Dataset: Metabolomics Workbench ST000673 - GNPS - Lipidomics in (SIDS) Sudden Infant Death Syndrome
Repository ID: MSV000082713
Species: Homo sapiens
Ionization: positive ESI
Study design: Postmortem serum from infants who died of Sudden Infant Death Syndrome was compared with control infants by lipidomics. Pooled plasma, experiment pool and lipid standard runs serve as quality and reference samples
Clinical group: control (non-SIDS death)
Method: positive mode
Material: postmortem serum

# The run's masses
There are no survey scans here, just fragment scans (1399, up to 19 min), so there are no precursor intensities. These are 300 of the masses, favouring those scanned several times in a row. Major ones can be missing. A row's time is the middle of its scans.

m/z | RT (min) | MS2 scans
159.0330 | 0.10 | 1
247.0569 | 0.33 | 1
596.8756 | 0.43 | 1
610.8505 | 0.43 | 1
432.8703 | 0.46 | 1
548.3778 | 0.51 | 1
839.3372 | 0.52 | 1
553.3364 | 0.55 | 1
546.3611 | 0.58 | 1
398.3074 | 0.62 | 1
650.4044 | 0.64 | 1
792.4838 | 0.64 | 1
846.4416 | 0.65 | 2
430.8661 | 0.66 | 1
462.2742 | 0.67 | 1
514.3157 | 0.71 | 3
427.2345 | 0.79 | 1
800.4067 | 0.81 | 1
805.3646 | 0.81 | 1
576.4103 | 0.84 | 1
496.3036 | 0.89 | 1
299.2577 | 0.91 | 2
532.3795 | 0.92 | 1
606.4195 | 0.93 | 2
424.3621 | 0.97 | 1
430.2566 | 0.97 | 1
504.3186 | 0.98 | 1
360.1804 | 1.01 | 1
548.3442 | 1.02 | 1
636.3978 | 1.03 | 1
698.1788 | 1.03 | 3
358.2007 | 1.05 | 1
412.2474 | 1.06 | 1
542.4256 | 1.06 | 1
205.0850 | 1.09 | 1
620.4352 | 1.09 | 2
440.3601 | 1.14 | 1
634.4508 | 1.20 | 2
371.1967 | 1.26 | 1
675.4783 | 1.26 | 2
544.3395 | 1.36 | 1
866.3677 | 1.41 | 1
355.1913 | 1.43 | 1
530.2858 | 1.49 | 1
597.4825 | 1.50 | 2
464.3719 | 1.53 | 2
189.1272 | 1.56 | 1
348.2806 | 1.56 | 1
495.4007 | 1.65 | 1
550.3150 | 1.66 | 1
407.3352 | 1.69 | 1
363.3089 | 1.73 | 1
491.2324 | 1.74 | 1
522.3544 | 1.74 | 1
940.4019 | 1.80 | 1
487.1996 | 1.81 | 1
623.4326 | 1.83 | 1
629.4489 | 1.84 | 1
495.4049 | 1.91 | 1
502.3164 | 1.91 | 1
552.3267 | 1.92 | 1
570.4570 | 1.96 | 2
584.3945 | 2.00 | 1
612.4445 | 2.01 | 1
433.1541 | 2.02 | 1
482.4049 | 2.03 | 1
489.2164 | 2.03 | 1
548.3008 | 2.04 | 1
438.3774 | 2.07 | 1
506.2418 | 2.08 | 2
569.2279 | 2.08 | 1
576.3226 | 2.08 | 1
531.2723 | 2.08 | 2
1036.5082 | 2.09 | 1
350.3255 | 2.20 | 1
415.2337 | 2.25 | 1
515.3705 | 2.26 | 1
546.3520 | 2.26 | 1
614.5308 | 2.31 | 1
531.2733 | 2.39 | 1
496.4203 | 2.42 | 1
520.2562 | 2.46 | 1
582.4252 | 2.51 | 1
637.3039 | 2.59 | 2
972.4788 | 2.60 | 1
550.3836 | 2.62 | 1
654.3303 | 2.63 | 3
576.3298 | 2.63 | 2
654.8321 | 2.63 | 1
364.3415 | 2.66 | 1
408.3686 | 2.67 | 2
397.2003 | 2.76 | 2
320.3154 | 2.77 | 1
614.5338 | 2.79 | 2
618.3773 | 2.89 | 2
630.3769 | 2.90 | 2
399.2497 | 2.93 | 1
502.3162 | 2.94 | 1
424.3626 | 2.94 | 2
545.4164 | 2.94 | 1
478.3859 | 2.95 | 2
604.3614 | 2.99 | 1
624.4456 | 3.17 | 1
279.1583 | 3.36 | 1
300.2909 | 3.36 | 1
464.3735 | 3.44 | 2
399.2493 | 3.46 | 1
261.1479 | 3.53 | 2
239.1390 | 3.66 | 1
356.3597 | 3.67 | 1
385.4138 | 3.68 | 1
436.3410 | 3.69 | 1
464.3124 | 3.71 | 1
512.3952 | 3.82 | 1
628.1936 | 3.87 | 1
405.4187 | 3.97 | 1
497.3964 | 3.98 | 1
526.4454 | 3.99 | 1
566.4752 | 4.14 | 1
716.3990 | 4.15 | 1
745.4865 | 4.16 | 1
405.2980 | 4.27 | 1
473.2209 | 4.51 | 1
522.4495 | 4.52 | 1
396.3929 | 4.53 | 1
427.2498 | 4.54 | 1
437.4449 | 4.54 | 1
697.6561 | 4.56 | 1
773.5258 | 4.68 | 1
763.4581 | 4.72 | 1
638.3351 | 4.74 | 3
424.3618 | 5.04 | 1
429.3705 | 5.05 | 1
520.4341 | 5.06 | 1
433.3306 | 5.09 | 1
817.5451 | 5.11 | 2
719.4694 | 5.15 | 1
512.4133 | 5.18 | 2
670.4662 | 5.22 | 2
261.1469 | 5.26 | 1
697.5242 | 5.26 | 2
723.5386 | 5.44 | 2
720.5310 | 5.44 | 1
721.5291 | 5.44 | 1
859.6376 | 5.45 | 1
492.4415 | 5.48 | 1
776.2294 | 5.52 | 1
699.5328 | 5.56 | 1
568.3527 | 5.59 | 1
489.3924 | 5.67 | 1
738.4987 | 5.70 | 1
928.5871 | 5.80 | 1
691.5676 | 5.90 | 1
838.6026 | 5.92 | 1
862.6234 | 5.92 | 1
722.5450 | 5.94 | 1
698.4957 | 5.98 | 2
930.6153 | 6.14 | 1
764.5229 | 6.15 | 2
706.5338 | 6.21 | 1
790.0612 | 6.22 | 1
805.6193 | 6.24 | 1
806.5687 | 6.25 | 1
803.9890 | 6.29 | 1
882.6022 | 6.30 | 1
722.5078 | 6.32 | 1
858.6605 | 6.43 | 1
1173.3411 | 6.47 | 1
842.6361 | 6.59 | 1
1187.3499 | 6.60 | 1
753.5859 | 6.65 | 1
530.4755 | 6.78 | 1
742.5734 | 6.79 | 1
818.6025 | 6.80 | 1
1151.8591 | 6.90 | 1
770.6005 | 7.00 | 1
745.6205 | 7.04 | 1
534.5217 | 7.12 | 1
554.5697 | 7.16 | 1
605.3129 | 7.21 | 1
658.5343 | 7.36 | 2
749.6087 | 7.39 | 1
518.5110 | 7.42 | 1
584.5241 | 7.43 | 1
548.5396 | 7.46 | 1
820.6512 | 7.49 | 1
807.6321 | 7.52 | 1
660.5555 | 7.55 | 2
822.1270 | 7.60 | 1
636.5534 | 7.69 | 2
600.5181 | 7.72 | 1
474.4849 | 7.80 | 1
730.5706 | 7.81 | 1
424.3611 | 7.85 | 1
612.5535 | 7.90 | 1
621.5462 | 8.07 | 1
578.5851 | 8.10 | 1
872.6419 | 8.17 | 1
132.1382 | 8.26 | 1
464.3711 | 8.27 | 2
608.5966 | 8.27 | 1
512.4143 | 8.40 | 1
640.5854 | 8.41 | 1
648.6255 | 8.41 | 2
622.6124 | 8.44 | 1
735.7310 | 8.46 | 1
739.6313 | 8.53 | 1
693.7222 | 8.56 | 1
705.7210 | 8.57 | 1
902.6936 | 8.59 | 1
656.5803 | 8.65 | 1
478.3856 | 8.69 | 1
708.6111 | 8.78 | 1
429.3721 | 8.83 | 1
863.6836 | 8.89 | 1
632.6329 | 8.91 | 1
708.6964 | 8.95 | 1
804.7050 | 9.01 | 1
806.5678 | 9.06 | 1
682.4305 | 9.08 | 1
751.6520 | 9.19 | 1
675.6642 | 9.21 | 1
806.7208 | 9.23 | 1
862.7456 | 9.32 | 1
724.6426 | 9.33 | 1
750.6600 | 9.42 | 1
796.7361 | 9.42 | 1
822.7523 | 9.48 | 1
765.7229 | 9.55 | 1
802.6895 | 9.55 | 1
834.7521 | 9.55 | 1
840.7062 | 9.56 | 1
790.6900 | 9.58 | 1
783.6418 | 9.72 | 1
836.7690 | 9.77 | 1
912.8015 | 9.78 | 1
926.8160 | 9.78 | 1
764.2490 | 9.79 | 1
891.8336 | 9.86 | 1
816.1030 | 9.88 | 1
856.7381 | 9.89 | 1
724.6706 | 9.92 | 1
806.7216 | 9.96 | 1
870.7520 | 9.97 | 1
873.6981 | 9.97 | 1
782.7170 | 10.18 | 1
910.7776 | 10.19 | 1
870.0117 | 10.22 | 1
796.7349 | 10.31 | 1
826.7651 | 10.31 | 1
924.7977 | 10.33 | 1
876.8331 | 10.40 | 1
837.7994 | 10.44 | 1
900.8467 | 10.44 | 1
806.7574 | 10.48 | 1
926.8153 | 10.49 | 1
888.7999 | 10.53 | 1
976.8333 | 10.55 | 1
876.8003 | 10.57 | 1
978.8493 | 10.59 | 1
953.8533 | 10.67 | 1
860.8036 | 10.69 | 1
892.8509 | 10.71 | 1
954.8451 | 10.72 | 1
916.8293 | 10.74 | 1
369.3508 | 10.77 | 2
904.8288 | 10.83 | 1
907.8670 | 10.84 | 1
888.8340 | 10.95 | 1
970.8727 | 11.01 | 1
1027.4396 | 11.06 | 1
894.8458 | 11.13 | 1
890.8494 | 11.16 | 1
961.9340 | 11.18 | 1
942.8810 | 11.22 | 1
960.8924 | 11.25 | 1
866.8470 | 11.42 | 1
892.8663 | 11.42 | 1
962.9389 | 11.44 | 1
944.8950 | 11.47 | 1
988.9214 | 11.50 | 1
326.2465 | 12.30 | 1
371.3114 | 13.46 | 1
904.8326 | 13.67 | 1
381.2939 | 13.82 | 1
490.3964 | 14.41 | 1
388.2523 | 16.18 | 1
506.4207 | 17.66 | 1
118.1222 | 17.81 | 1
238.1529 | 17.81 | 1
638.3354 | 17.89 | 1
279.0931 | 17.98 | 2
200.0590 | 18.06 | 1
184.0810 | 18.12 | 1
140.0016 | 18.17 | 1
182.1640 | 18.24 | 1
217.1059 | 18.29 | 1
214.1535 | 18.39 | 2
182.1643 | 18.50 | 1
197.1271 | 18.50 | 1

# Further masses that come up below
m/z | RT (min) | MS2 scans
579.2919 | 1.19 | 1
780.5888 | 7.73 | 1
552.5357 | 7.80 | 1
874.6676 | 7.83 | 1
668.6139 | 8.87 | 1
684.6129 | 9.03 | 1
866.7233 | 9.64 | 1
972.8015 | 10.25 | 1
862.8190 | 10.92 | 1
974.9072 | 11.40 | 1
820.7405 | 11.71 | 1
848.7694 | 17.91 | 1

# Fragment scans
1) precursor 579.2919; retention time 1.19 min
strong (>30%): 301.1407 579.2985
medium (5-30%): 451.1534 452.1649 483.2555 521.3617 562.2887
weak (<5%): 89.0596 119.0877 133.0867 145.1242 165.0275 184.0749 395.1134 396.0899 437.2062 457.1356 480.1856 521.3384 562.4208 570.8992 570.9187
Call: [2M+Na]+ of C16H22O4; probably Dibutyl phthalate, CCCCOC(=O)c1ccccc1C(=O)OCCCC or a near isomer. Estimated probability 0.84. Class: Benzene and substituted derivatives. This ion alone may not settle the call.
Peaks: 579.2985 = C32H44NaO8+ (precursor); 562.2887 = C32H43NaO7+•; 483.2555 = C32H35O4+; 301.1407 = C16H22NaO4+

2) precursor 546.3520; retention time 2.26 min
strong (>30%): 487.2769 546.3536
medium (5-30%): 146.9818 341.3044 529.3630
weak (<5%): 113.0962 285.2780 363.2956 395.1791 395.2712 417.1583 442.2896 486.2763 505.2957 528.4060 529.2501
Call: Probably LPC 18:0, C26H54NO7P, as [M+Na]+. Estimated probability 0.72.
Peaks: 546.3536 = C26H54NNaO7P+ (precursor); 487.2769 = C23H45NaO7P+; 341.3044 = C21H41O3+; 146.9818 = C2H5NaO4P+

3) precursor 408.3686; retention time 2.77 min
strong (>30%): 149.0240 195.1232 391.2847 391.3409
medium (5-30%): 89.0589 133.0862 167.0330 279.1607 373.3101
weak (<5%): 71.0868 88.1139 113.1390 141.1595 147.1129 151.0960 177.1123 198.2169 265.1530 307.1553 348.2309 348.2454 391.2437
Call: Tentatively 2-[2-[2-(2-tetradecoxyethoxy)ethoxy]ethoxy]ethanol, CCCCCCCCCCCCCCOCCOCCOCCOCCO or a related isomer (C22H46O5, [M+NH4]+). Estimated probability 0.62. Class: Organooxygen compounds.
Peaks: 391.3409 = C22H47O5+; 195.1232 = C8H19O5+

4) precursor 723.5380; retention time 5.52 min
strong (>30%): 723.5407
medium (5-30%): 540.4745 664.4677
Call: Tentatively the lipid SM 34:2;O2 (C39H77N2O6P, [M+Na]+). Estimated probability 0.56.
Peaks: 723.5407 = C39H77N2NaO6P+ (precursor); 664.4677 = C36H68NNaO6P+

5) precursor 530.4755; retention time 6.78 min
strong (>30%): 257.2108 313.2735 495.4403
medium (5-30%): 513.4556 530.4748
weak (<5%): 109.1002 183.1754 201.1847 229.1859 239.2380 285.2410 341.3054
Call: [M+NH4]+ of DG 12:0_16:0, C31H60O5 (rule-based lipid annotation).
Peaks: 530.4748 = C31H64NO5+ (precursor); 495.4403 = C31H59O4+; 313.2735 = C19H37O3+; 285.2410 = C17H33O3+; 257.2108 = C15H29O3+

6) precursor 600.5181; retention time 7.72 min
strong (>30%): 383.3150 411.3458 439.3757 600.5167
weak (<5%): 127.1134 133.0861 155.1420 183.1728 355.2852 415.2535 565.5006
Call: [M+NH4]+ of TG 32:0, C35H66O6 (rule-based lipid annotation).
Peaks: 600.5167 = C35H70NO6+ (precursor); 439.3757 = C27H51O4+; 411.3458 = C25H47O4+; 383.3150 = C23H43O4+; 355.2852 = C21H39O4+

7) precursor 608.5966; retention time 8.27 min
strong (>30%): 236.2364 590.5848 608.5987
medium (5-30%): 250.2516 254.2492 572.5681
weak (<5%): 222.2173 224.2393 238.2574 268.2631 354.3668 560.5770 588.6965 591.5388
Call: Tentatively the lipid Cer 39:1;O2 (C39H77NO3, [M+H]+). Estimated probability 0.62.
Peaks: 608.5987 = C39H78NO3+ (precursor); 590.5848 = C39H76NO2+; 560.5770 = C38H74NO+; 254.2492 = C16H32NO+; 250.2516 = C17H32N+; 236.2364 = C16H30N+

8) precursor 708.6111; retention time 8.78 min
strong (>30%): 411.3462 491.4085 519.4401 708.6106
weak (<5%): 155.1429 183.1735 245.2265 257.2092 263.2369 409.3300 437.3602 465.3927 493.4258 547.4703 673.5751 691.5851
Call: triacylglycerol; TG 40:2; C43H78O6; [M+NH4]+. Only the total of carbons and double bonds is known.
Peaks: 708.6106 = C43H82NO6+ (precursor); 519.4401 = C33H59O4+; 491.4085 = C31H55O4+; 465.3927 = C29H53O4+; 437.3602 = C27H49O4+; 411.3462 = C25H47O4+; 263.2369 = C18H31O+

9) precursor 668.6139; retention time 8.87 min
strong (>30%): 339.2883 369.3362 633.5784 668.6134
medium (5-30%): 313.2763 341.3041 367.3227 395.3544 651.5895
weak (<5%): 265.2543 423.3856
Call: The fragments point to diacylglycerol: DG 18:1_20:0, C41H78O5, [M+NH4]+.
Peaks: 668.6134 = C41H82NO5+ (precursor); 651.5895 = C41H79O5+; 633.5784 = C41H77O4+; 395.3544 = C25H47O3+; 369.3362 = C23H45O3+; 341.3041 = C21H41O3+; 339.2883 = C21H39O3+

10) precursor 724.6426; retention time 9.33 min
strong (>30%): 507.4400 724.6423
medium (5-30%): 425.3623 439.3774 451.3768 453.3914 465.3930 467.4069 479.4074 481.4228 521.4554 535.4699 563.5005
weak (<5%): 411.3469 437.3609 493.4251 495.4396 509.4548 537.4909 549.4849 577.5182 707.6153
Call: triacylglycerol; TG 41:1; C44H82O6; [M+NH4]+.
Peaks: 724.6423 = C44H86NO6+ (precursor); 707.6153 = C44H83O6+; 577.5182 = C37H69O4+; 563.5005 = C36H67O4+; 549.4849 = C35H65O4+; 537.4909 = C34H65O4+; 535.4699 = C34H63O4+; 521.4554 = C33H61O4+; 509.4548 = C32H61O4+; 507.4400 = C32H59O4+; 495.4396 = C31H59O4+; 493.4251 = C31H57O4+; 481.4228 = C30H57O4+; 479.4074 = C30H55O4+; 467.4069 = C29H55O4+; 465.3930 = C29H53O4+; 453.3914 = C28H53O4+; 451.3768 = C28H51O4+; 439.3774 = C27H51O4+; 437.3609 = C27H49O4+; 425.3623 = C26H49O4+; 411.3469 = C25H47O4+

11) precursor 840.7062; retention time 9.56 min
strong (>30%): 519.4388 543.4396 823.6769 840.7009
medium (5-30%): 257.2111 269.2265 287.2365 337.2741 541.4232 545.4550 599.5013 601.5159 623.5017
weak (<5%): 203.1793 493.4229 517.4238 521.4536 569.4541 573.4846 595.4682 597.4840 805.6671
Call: triacylglycerol; TG 50:6; C53H90O6; [M+NH4]+. Only the total of carbons and double bonds is known.
Peaks: 840.7009 = C53H94NO6+ (precursor); 823.6769 = C53H91O6+; 805.6671 = C53H89O5+; 623.5017 = C41H67O4+; 601.5159 = C39H69O4+; 599.5013 = C39H67O4+; 597.4840 = C39H65O4+; 545.4550 = C35H61O4+; 543.4396 = C35H59O4+; 541.4232 = C35H57O4+; 521.4536 = C33H61O4+; 519.4388 = C33H59O4+; 337.2741 = C21H37O3+; 287.2365 = C20H31O+; 269.2265 = C20H29+; 257.2111 = C15H29O3+; 203.1793 = C15H23+

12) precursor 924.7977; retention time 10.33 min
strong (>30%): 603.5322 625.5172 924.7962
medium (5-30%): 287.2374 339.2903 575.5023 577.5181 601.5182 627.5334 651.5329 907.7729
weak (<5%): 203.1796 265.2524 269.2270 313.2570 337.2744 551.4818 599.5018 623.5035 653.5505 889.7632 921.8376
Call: [M+NH4]+ of TG 56:6, C59H102O6 (rule-based lipid annotation).
Peaks: 924.7962 = C59H106NO6+ (precursor); 907.7729 = C59H103O6+; 889.7632 = C59H101O5+; 651.5329 = C43H71O4+; 627.5334 = C41H71O4+; 625.5172 = C41H69O4+; 603.5322 = C39H71O4+; 601.5182 = C39H69O4+; 577.5181 = C37H69O4+; 575.5023 = C37H67O4+; 339.2903 = C21H39O3+; 287.2374 = C20H31O+; 269.2270 = C20H29+; 203.1796 = C15H23+

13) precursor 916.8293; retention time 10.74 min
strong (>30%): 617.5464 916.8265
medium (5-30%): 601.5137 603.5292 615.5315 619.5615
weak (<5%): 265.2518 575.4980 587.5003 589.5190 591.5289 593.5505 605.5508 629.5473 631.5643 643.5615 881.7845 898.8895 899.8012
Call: triacylglycerol; TG 55:3; C58H106O6; [M+NH4]+.
Peaks: 916.8265 = C58H110NO6+ (precursor); 899.8012 = C58H107O6+; 643.5615 = C42H75O4+; 629.5473 = C41H73O4+; 619.5615 = C40H75O4+; 617.5464 = C40H73O4+; 615.5315 = C40H71O4+; 593.5505 = C38H73O4+

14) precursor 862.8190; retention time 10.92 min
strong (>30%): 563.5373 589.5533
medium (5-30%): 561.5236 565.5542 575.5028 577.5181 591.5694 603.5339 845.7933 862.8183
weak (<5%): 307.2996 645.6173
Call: Lipid TG O-52:2 (C55H104O5, [M+NH4]+), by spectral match. Class: ether triacylglycerol.
Peaks: 862.8183 = C55H108NO5+ (precursor); 591.5694 = C39H75O3+; 589.5533 = C39H73O3+; 577.5181 = C37H69O4+; 565.5542 = C37H73O3+; 563.5373 = C37H71O3+; 561.5236 = C37H69O3+

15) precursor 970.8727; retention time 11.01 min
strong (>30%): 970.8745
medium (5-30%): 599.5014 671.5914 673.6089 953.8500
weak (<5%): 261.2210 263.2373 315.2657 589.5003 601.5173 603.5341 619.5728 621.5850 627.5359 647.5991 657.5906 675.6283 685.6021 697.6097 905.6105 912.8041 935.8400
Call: Level 3: TG 59:4 | C62H112O6 | [M+NH4]+.
Peaks: 970.8745 = C62H116NO6+ (precursor); 953.8500 = C62H113O6+; 935.8400 = C62H111O5+; 912.8041 = C58H106NO6+; 697.6097 = C46H81O4+; 675.6283 = C44H83O4+; 673.6089 = C44H81O4+; 647.5991 = C42H79O4+; 627.5359 = C41H71O4+; 603.5341 = C39H71O4+; 601.5173 = C39H69O4+; 599.5014 = C39H67O4+; 261.2210 = C18H29O+

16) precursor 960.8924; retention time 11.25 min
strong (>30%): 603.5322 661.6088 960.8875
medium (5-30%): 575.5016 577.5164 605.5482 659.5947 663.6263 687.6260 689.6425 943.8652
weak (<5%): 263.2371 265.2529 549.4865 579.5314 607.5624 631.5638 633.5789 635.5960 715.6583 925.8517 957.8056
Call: [M+NH4]+ of TG 58:2, C61H114O6 (rule-based lipid annotation).
Peaks: 960.8875 = C61H118NO6+ (precursor); 943.8652 = C61H115O6+; 689.6425 = C45H85O4+; 687.6260 = C45H83O4+; 663.6263 = C43H83O4+; 661.6088 = C43H81O4+; 659.5947 = C43H79O4+; 635.5960 = C41H79O4+; 633.5789 = C41H77O4+; 631.5638 = C41H75O4+; 605.5482 = C39H73O4+; 603.5322 = C39H71O4+; 577.5164 = C37H69O4+; 575.5016 = C37H67O4+

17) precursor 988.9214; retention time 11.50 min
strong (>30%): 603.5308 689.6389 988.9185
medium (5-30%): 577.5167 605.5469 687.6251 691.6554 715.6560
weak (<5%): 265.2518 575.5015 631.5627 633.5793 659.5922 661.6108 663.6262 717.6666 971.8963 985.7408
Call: [M+NH4]+ of TG 60:2, C63H118O6 (rule-based lipid annotation).
Peaks: 988.9185 = C63H122NO6+ (precursor); 971.8963 = C63H119O6+; 715.6560 = C47H87O4+; 691.6554 = C45H87O4+; 689.6389 = C45H85O4+; 687.6251 = C45H83O4+; 605.5469 = C39H73O4+; 603.5308 = C39H71O4+; 577.5167 = C37H69O4+

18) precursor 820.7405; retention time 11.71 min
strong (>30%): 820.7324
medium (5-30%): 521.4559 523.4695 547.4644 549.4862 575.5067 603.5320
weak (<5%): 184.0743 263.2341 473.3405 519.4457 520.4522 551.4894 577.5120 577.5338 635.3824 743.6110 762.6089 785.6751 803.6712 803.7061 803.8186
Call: Lipid: TG 48:2 (C51H94O6, [M+NH4]+).
Peaks: 820.7324 = C51H98NO6+ (precursor); 603.5320 = C39H71O4+; 575.5067 = C37H67O4+; 549.4862 = C35H65O4+; 523.4695 = C33H63O4+; 521.4559 = C33H61O4+

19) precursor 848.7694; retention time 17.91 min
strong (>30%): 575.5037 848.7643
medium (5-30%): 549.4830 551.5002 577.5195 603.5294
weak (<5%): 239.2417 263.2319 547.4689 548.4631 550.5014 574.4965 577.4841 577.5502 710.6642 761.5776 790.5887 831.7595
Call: [M+NH4]+ of TG 50:2, C53H98O6 (rule-based lipid annotation).
Peaks: 848.7643 = C53H102NO6+ (precursor); 577.5195 = C37H69O4+; 577.4841 = C36H65O5+; 575.5037 = C37H67O4+; 551.5002 = C35H67O4+

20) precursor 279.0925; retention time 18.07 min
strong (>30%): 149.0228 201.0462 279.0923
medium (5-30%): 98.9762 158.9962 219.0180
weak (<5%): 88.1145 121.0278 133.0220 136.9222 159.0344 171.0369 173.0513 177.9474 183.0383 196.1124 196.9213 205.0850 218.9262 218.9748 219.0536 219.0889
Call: Triphenylphosphine oxide, O=P(c1ccccc1)(c1ccccc1)c1ccccc1 or a close isomer (C18H15OP, [M+H]+).

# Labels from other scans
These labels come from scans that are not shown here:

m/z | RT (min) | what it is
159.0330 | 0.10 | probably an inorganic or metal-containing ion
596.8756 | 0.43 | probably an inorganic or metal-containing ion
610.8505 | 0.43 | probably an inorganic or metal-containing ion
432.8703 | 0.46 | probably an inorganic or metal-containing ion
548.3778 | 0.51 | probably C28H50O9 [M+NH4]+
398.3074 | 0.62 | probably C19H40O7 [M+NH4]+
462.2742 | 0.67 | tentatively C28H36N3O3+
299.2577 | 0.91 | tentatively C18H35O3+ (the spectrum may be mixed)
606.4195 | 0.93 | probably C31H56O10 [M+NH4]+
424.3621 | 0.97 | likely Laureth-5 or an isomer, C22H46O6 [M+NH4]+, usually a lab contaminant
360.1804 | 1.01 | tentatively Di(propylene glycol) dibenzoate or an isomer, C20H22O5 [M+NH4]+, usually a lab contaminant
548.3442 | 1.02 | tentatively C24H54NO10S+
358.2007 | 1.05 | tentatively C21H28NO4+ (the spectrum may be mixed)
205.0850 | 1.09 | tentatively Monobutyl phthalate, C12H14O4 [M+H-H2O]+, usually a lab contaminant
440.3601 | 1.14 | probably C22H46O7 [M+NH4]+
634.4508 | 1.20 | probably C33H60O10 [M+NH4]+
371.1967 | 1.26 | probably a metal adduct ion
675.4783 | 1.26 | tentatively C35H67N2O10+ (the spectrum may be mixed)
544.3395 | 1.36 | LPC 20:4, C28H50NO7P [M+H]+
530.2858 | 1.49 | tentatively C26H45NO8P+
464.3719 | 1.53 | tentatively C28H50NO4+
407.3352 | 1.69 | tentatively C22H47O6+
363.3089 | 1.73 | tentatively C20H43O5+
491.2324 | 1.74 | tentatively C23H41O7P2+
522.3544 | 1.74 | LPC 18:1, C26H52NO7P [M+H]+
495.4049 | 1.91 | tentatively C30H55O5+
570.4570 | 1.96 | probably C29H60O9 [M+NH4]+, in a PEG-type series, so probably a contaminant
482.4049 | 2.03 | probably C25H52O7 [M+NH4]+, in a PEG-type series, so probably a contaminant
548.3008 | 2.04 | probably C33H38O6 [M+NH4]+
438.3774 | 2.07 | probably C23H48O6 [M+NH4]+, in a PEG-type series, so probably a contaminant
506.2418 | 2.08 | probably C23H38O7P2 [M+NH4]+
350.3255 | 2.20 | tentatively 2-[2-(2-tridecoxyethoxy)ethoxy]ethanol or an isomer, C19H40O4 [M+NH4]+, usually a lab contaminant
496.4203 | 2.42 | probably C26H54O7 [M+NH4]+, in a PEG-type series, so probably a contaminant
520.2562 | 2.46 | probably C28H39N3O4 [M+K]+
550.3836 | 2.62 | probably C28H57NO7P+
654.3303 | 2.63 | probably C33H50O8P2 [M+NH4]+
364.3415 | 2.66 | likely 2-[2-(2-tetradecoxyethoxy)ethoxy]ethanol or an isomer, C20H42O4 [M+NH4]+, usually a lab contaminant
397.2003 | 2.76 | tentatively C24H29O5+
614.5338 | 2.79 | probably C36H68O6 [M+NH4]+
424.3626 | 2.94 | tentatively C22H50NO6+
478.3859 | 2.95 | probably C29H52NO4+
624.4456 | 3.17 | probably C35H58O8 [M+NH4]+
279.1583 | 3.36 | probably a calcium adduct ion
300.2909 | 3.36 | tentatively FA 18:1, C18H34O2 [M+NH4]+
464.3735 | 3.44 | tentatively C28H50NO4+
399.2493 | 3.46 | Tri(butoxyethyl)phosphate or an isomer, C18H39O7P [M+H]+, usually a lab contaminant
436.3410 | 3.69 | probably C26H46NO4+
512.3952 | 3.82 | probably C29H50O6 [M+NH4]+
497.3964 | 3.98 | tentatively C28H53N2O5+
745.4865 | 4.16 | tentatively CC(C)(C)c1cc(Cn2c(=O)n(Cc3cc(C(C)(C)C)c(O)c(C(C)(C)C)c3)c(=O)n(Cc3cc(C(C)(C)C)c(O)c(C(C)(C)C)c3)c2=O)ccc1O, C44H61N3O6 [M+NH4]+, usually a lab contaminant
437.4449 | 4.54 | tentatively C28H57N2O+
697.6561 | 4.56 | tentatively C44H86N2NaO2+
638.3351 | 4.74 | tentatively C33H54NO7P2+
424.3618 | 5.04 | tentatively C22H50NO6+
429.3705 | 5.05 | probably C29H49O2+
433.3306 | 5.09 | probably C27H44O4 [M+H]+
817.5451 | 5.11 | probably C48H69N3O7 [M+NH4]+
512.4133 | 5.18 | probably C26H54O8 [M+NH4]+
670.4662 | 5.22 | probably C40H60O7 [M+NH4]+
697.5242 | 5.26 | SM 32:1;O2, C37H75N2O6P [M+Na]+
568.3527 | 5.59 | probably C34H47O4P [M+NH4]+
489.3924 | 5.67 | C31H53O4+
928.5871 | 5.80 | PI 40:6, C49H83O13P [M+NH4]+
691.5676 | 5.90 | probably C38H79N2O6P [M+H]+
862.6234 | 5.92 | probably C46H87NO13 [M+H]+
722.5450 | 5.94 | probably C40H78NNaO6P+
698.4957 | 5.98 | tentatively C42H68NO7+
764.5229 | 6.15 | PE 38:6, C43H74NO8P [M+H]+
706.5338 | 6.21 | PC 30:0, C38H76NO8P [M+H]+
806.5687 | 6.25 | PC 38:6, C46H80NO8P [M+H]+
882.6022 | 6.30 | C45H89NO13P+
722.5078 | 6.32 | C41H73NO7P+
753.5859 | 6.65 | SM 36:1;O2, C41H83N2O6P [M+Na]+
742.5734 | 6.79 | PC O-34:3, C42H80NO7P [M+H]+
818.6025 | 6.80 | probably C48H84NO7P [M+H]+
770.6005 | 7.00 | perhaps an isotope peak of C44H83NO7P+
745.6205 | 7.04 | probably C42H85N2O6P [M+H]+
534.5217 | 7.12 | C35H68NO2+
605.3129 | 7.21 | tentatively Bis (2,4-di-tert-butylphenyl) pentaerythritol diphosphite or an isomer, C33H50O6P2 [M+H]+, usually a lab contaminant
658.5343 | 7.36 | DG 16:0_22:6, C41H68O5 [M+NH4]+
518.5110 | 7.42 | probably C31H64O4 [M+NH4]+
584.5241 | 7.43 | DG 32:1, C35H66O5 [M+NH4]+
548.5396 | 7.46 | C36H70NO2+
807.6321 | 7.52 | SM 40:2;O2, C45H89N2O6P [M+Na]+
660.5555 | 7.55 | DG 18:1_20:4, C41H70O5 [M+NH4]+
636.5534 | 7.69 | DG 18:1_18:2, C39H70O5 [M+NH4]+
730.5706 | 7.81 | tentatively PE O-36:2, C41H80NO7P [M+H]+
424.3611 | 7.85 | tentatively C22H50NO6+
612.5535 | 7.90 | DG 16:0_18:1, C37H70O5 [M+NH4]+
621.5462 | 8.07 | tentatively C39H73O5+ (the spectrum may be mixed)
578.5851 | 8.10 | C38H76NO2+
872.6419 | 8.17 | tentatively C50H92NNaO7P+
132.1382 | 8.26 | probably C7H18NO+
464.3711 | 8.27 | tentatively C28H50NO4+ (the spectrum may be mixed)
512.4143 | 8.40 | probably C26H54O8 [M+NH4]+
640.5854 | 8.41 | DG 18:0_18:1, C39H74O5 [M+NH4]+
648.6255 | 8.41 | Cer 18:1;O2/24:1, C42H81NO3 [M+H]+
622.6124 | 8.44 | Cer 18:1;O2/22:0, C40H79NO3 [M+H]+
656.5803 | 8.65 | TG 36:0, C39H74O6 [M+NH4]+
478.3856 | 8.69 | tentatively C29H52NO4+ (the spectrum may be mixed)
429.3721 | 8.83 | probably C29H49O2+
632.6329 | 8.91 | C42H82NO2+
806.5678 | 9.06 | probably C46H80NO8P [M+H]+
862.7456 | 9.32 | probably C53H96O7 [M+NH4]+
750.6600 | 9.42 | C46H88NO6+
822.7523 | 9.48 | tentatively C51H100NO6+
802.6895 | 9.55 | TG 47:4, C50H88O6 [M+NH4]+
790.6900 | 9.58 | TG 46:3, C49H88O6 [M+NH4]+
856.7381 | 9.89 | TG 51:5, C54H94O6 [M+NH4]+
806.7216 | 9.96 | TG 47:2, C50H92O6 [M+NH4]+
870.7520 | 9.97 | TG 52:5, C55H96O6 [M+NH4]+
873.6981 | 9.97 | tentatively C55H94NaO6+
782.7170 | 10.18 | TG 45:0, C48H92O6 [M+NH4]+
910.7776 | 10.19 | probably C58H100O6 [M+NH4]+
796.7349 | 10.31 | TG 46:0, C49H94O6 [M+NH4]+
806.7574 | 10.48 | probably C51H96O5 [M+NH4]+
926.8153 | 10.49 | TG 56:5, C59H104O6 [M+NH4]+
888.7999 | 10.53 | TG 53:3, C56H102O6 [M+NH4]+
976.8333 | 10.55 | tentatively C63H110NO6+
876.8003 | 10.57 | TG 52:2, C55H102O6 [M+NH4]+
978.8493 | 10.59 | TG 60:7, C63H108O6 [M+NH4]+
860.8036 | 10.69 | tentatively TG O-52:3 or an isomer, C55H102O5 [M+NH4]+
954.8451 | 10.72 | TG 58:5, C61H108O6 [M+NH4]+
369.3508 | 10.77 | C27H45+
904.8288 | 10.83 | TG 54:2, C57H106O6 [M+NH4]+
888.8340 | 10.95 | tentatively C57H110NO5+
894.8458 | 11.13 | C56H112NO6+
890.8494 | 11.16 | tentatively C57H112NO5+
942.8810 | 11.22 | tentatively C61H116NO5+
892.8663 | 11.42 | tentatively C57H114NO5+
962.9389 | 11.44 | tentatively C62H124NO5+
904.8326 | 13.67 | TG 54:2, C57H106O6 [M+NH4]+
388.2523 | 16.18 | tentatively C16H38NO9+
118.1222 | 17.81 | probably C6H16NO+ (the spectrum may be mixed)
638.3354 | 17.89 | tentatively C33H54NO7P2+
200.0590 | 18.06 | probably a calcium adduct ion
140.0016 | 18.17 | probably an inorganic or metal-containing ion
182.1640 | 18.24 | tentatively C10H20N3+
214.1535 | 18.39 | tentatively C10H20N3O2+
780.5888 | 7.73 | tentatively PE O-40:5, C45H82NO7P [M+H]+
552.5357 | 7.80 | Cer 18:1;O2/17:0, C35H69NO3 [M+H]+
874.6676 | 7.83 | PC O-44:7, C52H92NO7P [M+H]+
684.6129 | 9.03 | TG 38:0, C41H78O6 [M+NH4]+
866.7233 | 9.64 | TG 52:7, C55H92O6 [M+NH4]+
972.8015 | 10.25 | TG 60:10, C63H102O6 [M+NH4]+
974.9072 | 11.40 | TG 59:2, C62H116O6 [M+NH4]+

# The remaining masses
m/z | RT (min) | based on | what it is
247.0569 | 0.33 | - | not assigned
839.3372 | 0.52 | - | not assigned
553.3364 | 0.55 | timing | probably [M+Na]+ of the molecule that gives 548.3778 (C28H50O9)
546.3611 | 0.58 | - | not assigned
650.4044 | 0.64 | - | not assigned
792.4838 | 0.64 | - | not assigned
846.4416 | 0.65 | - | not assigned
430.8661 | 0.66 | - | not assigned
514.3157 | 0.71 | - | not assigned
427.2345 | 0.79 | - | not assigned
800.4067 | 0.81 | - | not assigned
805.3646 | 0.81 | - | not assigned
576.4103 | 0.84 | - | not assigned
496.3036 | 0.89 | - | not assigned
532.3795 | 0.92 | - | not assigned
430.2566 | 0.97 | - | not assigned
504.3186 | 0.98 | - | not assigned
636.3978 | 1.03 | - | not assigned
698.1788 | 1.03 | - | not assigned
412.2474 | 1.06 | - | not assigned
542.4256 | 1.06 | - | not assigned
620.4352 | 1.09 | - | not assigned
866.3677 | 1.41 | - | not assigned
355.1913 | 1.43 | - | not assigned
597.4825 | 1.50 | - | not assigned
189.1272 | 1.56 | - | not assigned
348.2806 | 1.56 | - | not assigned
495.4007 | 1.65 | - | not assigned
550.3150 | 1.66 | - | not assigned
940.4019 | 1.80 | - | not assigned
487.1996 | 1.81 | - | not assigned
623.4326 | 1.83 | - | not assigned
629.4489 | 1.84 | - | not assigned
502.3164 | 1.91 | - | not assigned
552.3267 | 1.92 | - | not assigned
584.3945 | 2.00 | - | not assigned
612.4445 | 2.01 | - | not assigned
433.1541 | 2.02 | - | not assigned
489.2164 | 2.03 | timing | probably [M+H]+ of the molecule that gives 506.2418 (C23H38O7P2)
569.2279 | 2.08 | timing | probably [M+K]+ of the molecule that gives 548.3008 (C33H38O6)
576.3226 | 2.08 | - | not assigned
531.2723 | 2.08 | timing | probably [M+H]+ of the molecule that gives 548.3008 (C33H38O6)
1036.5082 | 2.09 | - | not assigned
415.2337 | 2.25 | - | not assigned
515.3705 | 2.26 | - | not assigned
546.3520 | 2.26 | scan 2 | likely LPC 18:0, C26H54NO7P [M+Na]+
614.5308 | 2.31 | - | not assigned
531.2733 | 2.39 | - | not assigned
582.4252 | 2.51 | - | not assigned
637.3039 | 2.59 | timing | probably [M+H]+ of the molecule that gives 654.3303 (C33H50O8P2)
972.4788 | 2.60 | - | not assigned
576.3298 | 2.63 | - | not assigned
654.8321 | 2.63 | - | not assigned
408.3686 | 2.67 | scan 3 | tentatively 2-[2-[2-(2-tetradecoxyethoxy)ethoxy]ethoxy]ethanol or an isomer, C22H46O5 [M+NH4]+, usually a lab contaminant
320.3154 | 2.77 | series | probably an ethoxylated polymer, in a series 44.026 Da apart in neutral mass
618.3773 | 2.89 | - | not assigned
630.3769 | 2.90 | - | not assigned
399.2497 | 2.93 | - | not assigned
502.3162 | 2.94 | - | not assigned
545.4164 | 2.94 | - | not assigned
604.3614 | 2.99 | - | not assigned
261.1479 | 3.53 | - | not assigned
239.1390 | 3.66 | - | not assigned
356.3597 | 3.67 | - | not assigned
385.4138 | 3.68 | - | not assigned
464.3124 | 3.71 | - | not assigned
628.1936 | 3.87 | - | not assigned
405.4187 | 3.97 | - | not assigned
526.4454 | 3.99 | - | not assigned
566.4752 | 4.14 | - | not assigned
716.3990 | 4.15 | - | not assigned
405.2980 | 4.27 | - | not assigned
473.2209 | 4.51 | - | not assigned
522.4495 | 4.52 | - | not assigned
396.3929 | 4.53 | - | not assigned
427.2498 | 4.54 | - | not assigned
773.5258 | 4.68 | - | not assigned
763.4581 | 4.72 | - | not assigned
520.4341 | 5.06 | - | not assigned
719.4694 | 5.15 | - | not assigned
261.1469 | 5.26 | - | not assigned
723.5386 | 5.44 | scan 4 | tentatively SM 34:2;O2, C39H77N2O6P [M+Na]+
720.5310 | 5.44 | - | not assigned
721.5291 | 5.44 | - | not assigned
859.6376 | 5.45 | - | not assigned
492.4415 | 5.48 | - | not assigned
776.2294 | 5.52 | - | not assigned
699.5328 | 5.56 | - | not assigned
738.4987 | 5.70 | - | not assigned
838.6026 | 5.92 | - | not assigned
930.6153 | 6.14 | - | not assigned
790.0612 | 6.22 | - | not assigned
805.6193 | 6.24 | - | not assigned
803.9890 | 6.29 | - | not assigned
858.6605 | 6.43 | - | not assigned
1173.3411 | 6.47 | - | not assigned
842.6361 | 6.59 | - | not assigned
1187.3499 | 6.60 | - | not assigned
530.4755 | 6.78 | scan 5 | DG 12:0_16:0, C31H60O5 [M+NH4]+
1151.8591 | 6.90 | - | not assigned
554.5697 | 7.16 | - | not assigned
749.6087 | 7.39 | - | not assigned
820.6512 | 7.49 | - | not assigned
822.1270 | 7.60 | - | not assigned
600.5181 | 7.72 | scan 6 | TG 32:0, C35H66O6 [M+NH4]+
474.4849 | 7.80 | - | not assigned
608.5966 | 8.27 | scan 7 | tentatively Cer 39:1;O2, C39H77NO3 [M+H]+
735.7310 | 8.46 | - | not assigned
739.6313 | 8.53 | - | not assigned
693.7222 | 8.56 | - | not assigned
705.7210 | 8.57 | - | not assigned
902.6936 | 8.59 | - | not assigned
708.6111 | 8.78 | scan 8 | TG 40:2, C43H78O6 [M+NH4]+
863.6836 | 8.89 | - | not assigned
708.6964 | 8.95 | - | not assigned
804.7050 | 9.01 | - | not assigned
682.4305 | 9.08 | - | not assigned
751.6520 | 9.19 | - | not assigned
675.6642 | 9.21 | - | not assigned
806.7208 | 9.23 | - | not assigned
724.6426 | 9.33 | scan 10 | TG 41:1, C44H82O6 [M+NH4]+
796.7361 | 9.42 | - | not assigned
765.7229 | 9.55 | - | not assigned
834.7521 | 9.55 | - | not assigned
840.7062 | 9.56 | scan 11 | TG 50:6, C53H90O6 [M+NH4]+
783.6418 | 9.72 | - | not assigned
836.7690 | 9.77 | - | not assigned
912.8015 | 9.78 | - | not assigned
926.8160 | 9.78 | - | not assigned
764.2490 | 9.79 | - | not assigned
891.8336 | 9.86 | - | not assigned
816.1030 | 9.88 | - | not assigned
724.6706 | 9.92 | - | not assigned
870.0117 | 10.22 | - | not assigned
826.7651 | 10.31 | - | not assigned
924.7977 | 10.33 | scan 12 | TG 56:6, C59H102O6 [M+NH4]+
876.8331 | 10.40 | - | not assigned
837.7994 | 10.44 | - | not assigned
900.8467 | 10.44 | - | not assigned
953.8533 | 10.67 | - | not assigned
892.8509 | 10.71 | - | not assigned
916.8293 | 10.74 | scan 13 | TG 55:3, C58H106O6 [M+NH4]+
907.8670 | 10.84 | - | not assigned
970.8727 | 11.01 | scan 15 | TG 59:4, C62H112O6 [M+NH4]+
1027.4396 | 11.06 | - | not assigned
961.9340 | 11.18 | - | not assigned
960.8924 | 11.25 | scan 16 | TG 58:2, C61H114O6 [M+NH4]+
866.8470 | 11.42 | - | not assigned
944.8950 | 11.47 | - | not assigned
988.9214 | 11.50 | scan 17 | TG 60:2, C63H118O6 [M+NH4]+
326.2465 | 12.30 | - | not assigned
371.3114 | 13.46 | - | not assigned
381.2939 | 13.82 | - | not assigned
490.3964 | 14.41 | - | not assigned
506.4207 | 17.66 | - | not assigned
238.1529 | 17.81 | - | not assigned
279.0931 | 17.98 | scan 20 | likely Triphenylphosphine oxide or an isomer, C18H15OP [M+H]+, usually a lab contaminant
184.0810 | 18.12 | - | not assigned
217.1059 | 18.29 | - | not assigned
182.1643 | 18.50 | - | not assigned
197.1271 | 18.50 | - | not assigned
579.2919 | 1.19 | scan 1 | likely Dibutyl phthalate or an isomer, C16H22O4 [2M+Na]+, usually a lab contaminant
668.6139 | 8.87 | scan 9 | DG 18:1_20:0, C41H78O5 [M+NH4]+
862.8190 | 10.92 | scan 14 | putatively TG O-52:2, C55H104O5 [M+NH4]+
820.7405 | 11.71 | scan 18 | TG 48:2, C51H94O6 [M+NH4]+
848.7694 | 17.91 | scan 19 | TG 50:2, C53H98O6 [M+NH4]+

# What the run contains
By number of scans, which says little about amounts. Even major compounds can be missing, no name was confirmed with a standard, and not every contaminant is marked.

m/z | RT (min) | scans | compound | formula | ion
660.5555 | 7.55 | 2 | DG 18:1_20:4 | C41H70O5 | [M+NH4]+
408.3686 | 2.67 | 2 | tentatively 2-[2-[2-(2-tetradecoxyethoxy)ethoxy]ethoxy]ethanol or an isomer, usually a lab contaminant | C22H46O5 | [M+NH4]+
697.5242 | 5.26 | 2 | SM 32:1;O2 | C37H75N2O6P | [M+Na]+
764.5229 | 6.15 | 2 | PE 38:6 | C43H74NO8P | [M+H]+
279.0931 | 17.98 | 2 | likely Triphenylphosphine oxide or an isomer, usually a lab contaminant | C18H15OP | [M+H]+
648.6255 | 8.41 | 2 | Cer 18:1;O2/24:1 | C42H81NO3 | [M+H]+
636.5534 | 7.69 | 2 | DG 18:1_18:2 | C39H70O5 | [M+NH4]+
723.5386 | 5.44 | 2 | tentatively SM 34:2;O2 | C39H77N2O6P | [M+Na]+
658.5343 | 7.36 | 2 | DG 16:0_22:6 | C41H68O5 | [M+NH4]+
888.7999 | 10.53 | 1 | TG 53:3 | C56H102O6 | [M+NH4]+
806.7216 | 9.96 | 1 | TG 47:2 | C50H92O6 | [M+NH4]+
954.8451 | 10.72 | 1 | TG 58:5 | C61H108O6 | [M+NH4]+
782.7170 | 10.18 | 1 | TG 45:0 | C48H92O6 | [M+NH4]+
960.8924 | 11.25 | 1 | TG 58:2 | C61H114O6 | [M+NH4]+
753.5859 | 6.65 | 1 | SM 36:1;O2 | C41H83N2O6P | [M+Na]+
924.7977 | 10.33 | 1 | TG 56:6 | C59H102O6 | [M+NH4]+
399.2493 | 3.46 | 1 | Tri(butoxyethyl)phosphate or an isomer, usually a lab contaminant | C18H39O7P | [M+H]+
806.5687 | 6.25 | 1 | PC 38:6 | C46H80NO8P | [M+H]+
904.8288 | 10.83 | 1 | TG 54:2 | C57H106O6 | [M+NH4]+
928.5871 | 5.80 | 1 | PI 40:6 | C49H83O13P | [M+NH4]+
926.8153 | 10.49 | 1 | TG 56:5 | C59H104O6 | [M+NH4]+
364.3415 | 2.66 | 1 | likely 2-[2-(2-tetradecoxyethoxy)ethoxy]ethanol or an isomer, usually a lab contaminant | C20H42O4 | [M+NH4]+
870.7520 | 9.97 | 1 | TG 52:5 | C55H96O6 | [M+NH4]+
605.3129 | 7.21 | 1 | tentatively Bis (2,4-di-tert-butylphenyl) pentaerythritol diphosphite or an isomer, usually a lab contaminant | C33H50O6P2 | [M+H]+
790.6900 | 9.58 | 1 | TG 46:3 | C49H88O6 | [M+NH4]+
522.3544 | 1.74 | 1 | LPC 18:1 | C26H52NO7P | [M+H]+
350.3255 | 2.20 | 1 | tentatively 2-[2-(2-tridecoxyethoxy)ethoxy]ethanol or an isomer, usually a lab contaminant | C19H40O4 | [M+NH4]+
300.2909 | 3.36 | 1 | tentatively FA 18:1 | C18H34O2 | [M+NH4]+
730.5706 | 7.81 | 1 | tentatively PE O-36:2 | C41H80NO7P | [M+H]+
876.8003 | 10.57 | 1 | TG 52:2 | C55H102O6 | [M+NH4]+
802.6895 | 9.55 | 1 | TG 47:4 | C50H88O6 | [M+NH4]+
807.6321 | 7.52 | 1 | SM 40:2;O2 | C45H89N2O6P | [M+Na]+
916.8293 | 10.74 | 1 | TG 55:3 | C58H106O6 | [M+NH4]+
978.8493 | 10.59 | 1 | TG 60:7 | C63H108O6 | [M+NH4]+
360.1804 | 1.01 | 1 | tentatively Di(propylene glycol) dibenzoate or an isomer, usually a lab contaminant | C20H22O5 | [M+NH4]+
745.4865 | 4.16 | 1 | tentatively CC(C)(C)c1cc(Cn2c(=O)n(Cc3cc(C(C)(C)C)c(O)c(C(C)(C)C)c3)c(=O)n(Cc3cc(C(C)(C)C)c(O)c(C(C)(C)C)c3)c2=O)ccc1O, usually a lab contaminant | C44H61N3O6 | [M+NH4]+
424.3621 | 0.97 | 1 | likely Laureth-5 or an isomer, usually a lab contaminant | C22H46O6 | [M+NH4]+
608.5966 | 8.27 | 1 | tentatively Cer 39:1;O2 | C39H77NO3 | [M+H]+
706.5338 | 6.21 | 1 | PC 30:0 | C38H76NO8P | [M+H]+
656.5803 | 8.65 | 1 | TG 36:0 | C39H74O6 | [M+NH4]+
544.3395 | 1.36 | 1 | LPC 20:4 | C28H50NO7P | [M+H]+
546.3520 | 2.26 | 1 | likely LPC 18:0 | C26H54NO7P | [M+Na]+
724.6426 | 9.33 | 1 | TG 41:1 | C44H82O6 | [M+NH4]+
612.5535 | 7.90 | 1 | DG 16:0_18:1 | C37H70O5 | [M+NH4]+
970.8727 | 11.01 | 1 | TG 59:4 | C62H112O6 | [M+NH4]+
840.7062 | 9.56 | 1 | TG 50:6 | C53H90O6 | [M+NH4]+
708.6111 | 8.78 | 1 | TG 40:2 | C43H78O6 | [M+NH4]+
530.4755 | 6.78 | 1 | DG 12:0_16:0 | C31H60O5 | [M+NH4]+
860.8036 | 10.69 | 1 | tentatively TG O-52:3 or an isomer | C55H102O5 | [M+NH4]+
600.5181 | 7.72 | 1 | TG 32:0 | C35H66O6 | [M+NH4]+
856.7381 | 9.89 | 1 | TG 51:5 | C54H94O6 | [M+NH4]+
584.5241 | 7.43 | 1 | DG 32:1 | C35H66O5 | [M+NH4]+
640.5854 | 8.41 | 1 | DG 18:0_18:1 | C39H74O5 | [M+NH4]+
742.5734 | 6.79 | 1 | PC O-34:3 | C42H80NO7P | [M+H]+
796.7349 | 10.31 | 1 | TG 46:0 | C49H94O6 | [M+NH4]+
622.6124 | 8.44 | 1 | Cer 18:1;O2/22:0 | C40H79NO3 | [M+H]+
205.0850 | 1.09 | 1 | tentatively Monobutyl phthalate, usually a lab contaminant | C12H14O4 | [M+H-H2O]+
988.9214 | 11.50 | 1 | TG 60:2 | C63H118O6 | [M+NH4]+
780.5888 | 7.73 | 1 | tentatively PE O-40:5 | C45H82NO7P | [M+H]+
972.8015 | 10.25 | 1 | TG 60:10 | C63H102O6 | [M+NH4]+
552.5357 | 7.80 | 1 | Cer 18:1;O2/17:0 | C35H69NO3 | [M+H]+
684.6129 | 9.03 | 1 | TG 38:0 | C41H78O6 | [M+NH4]+
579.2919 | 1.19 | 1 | likely Dibutyl phthalate or an isomer, usually a lab contaminant | C16H22O4 | [2M+Na]+
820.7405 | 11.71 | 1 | TG 48:2 | C51H94O6 | [M+NH4]+
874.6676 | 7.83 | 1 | PC O-44:7 | C52H92NO7P | [M+H]+
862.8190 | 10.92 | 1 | putatively TG O-52:2 | C55H104O5 | [M+NH4]+
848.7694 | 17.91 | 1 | TG 50:2 | C53H98O6 | [M+NH4]+
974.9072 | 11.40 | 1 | TG 59:2 | C62H116O6 | [M+NH4]+
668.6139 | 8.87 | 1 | DG 18:1_20:0 | C41H78O5 | [M+NH4]+
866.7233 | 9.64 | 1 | TG 52:7 | C55H92O6 | [M+NH4]+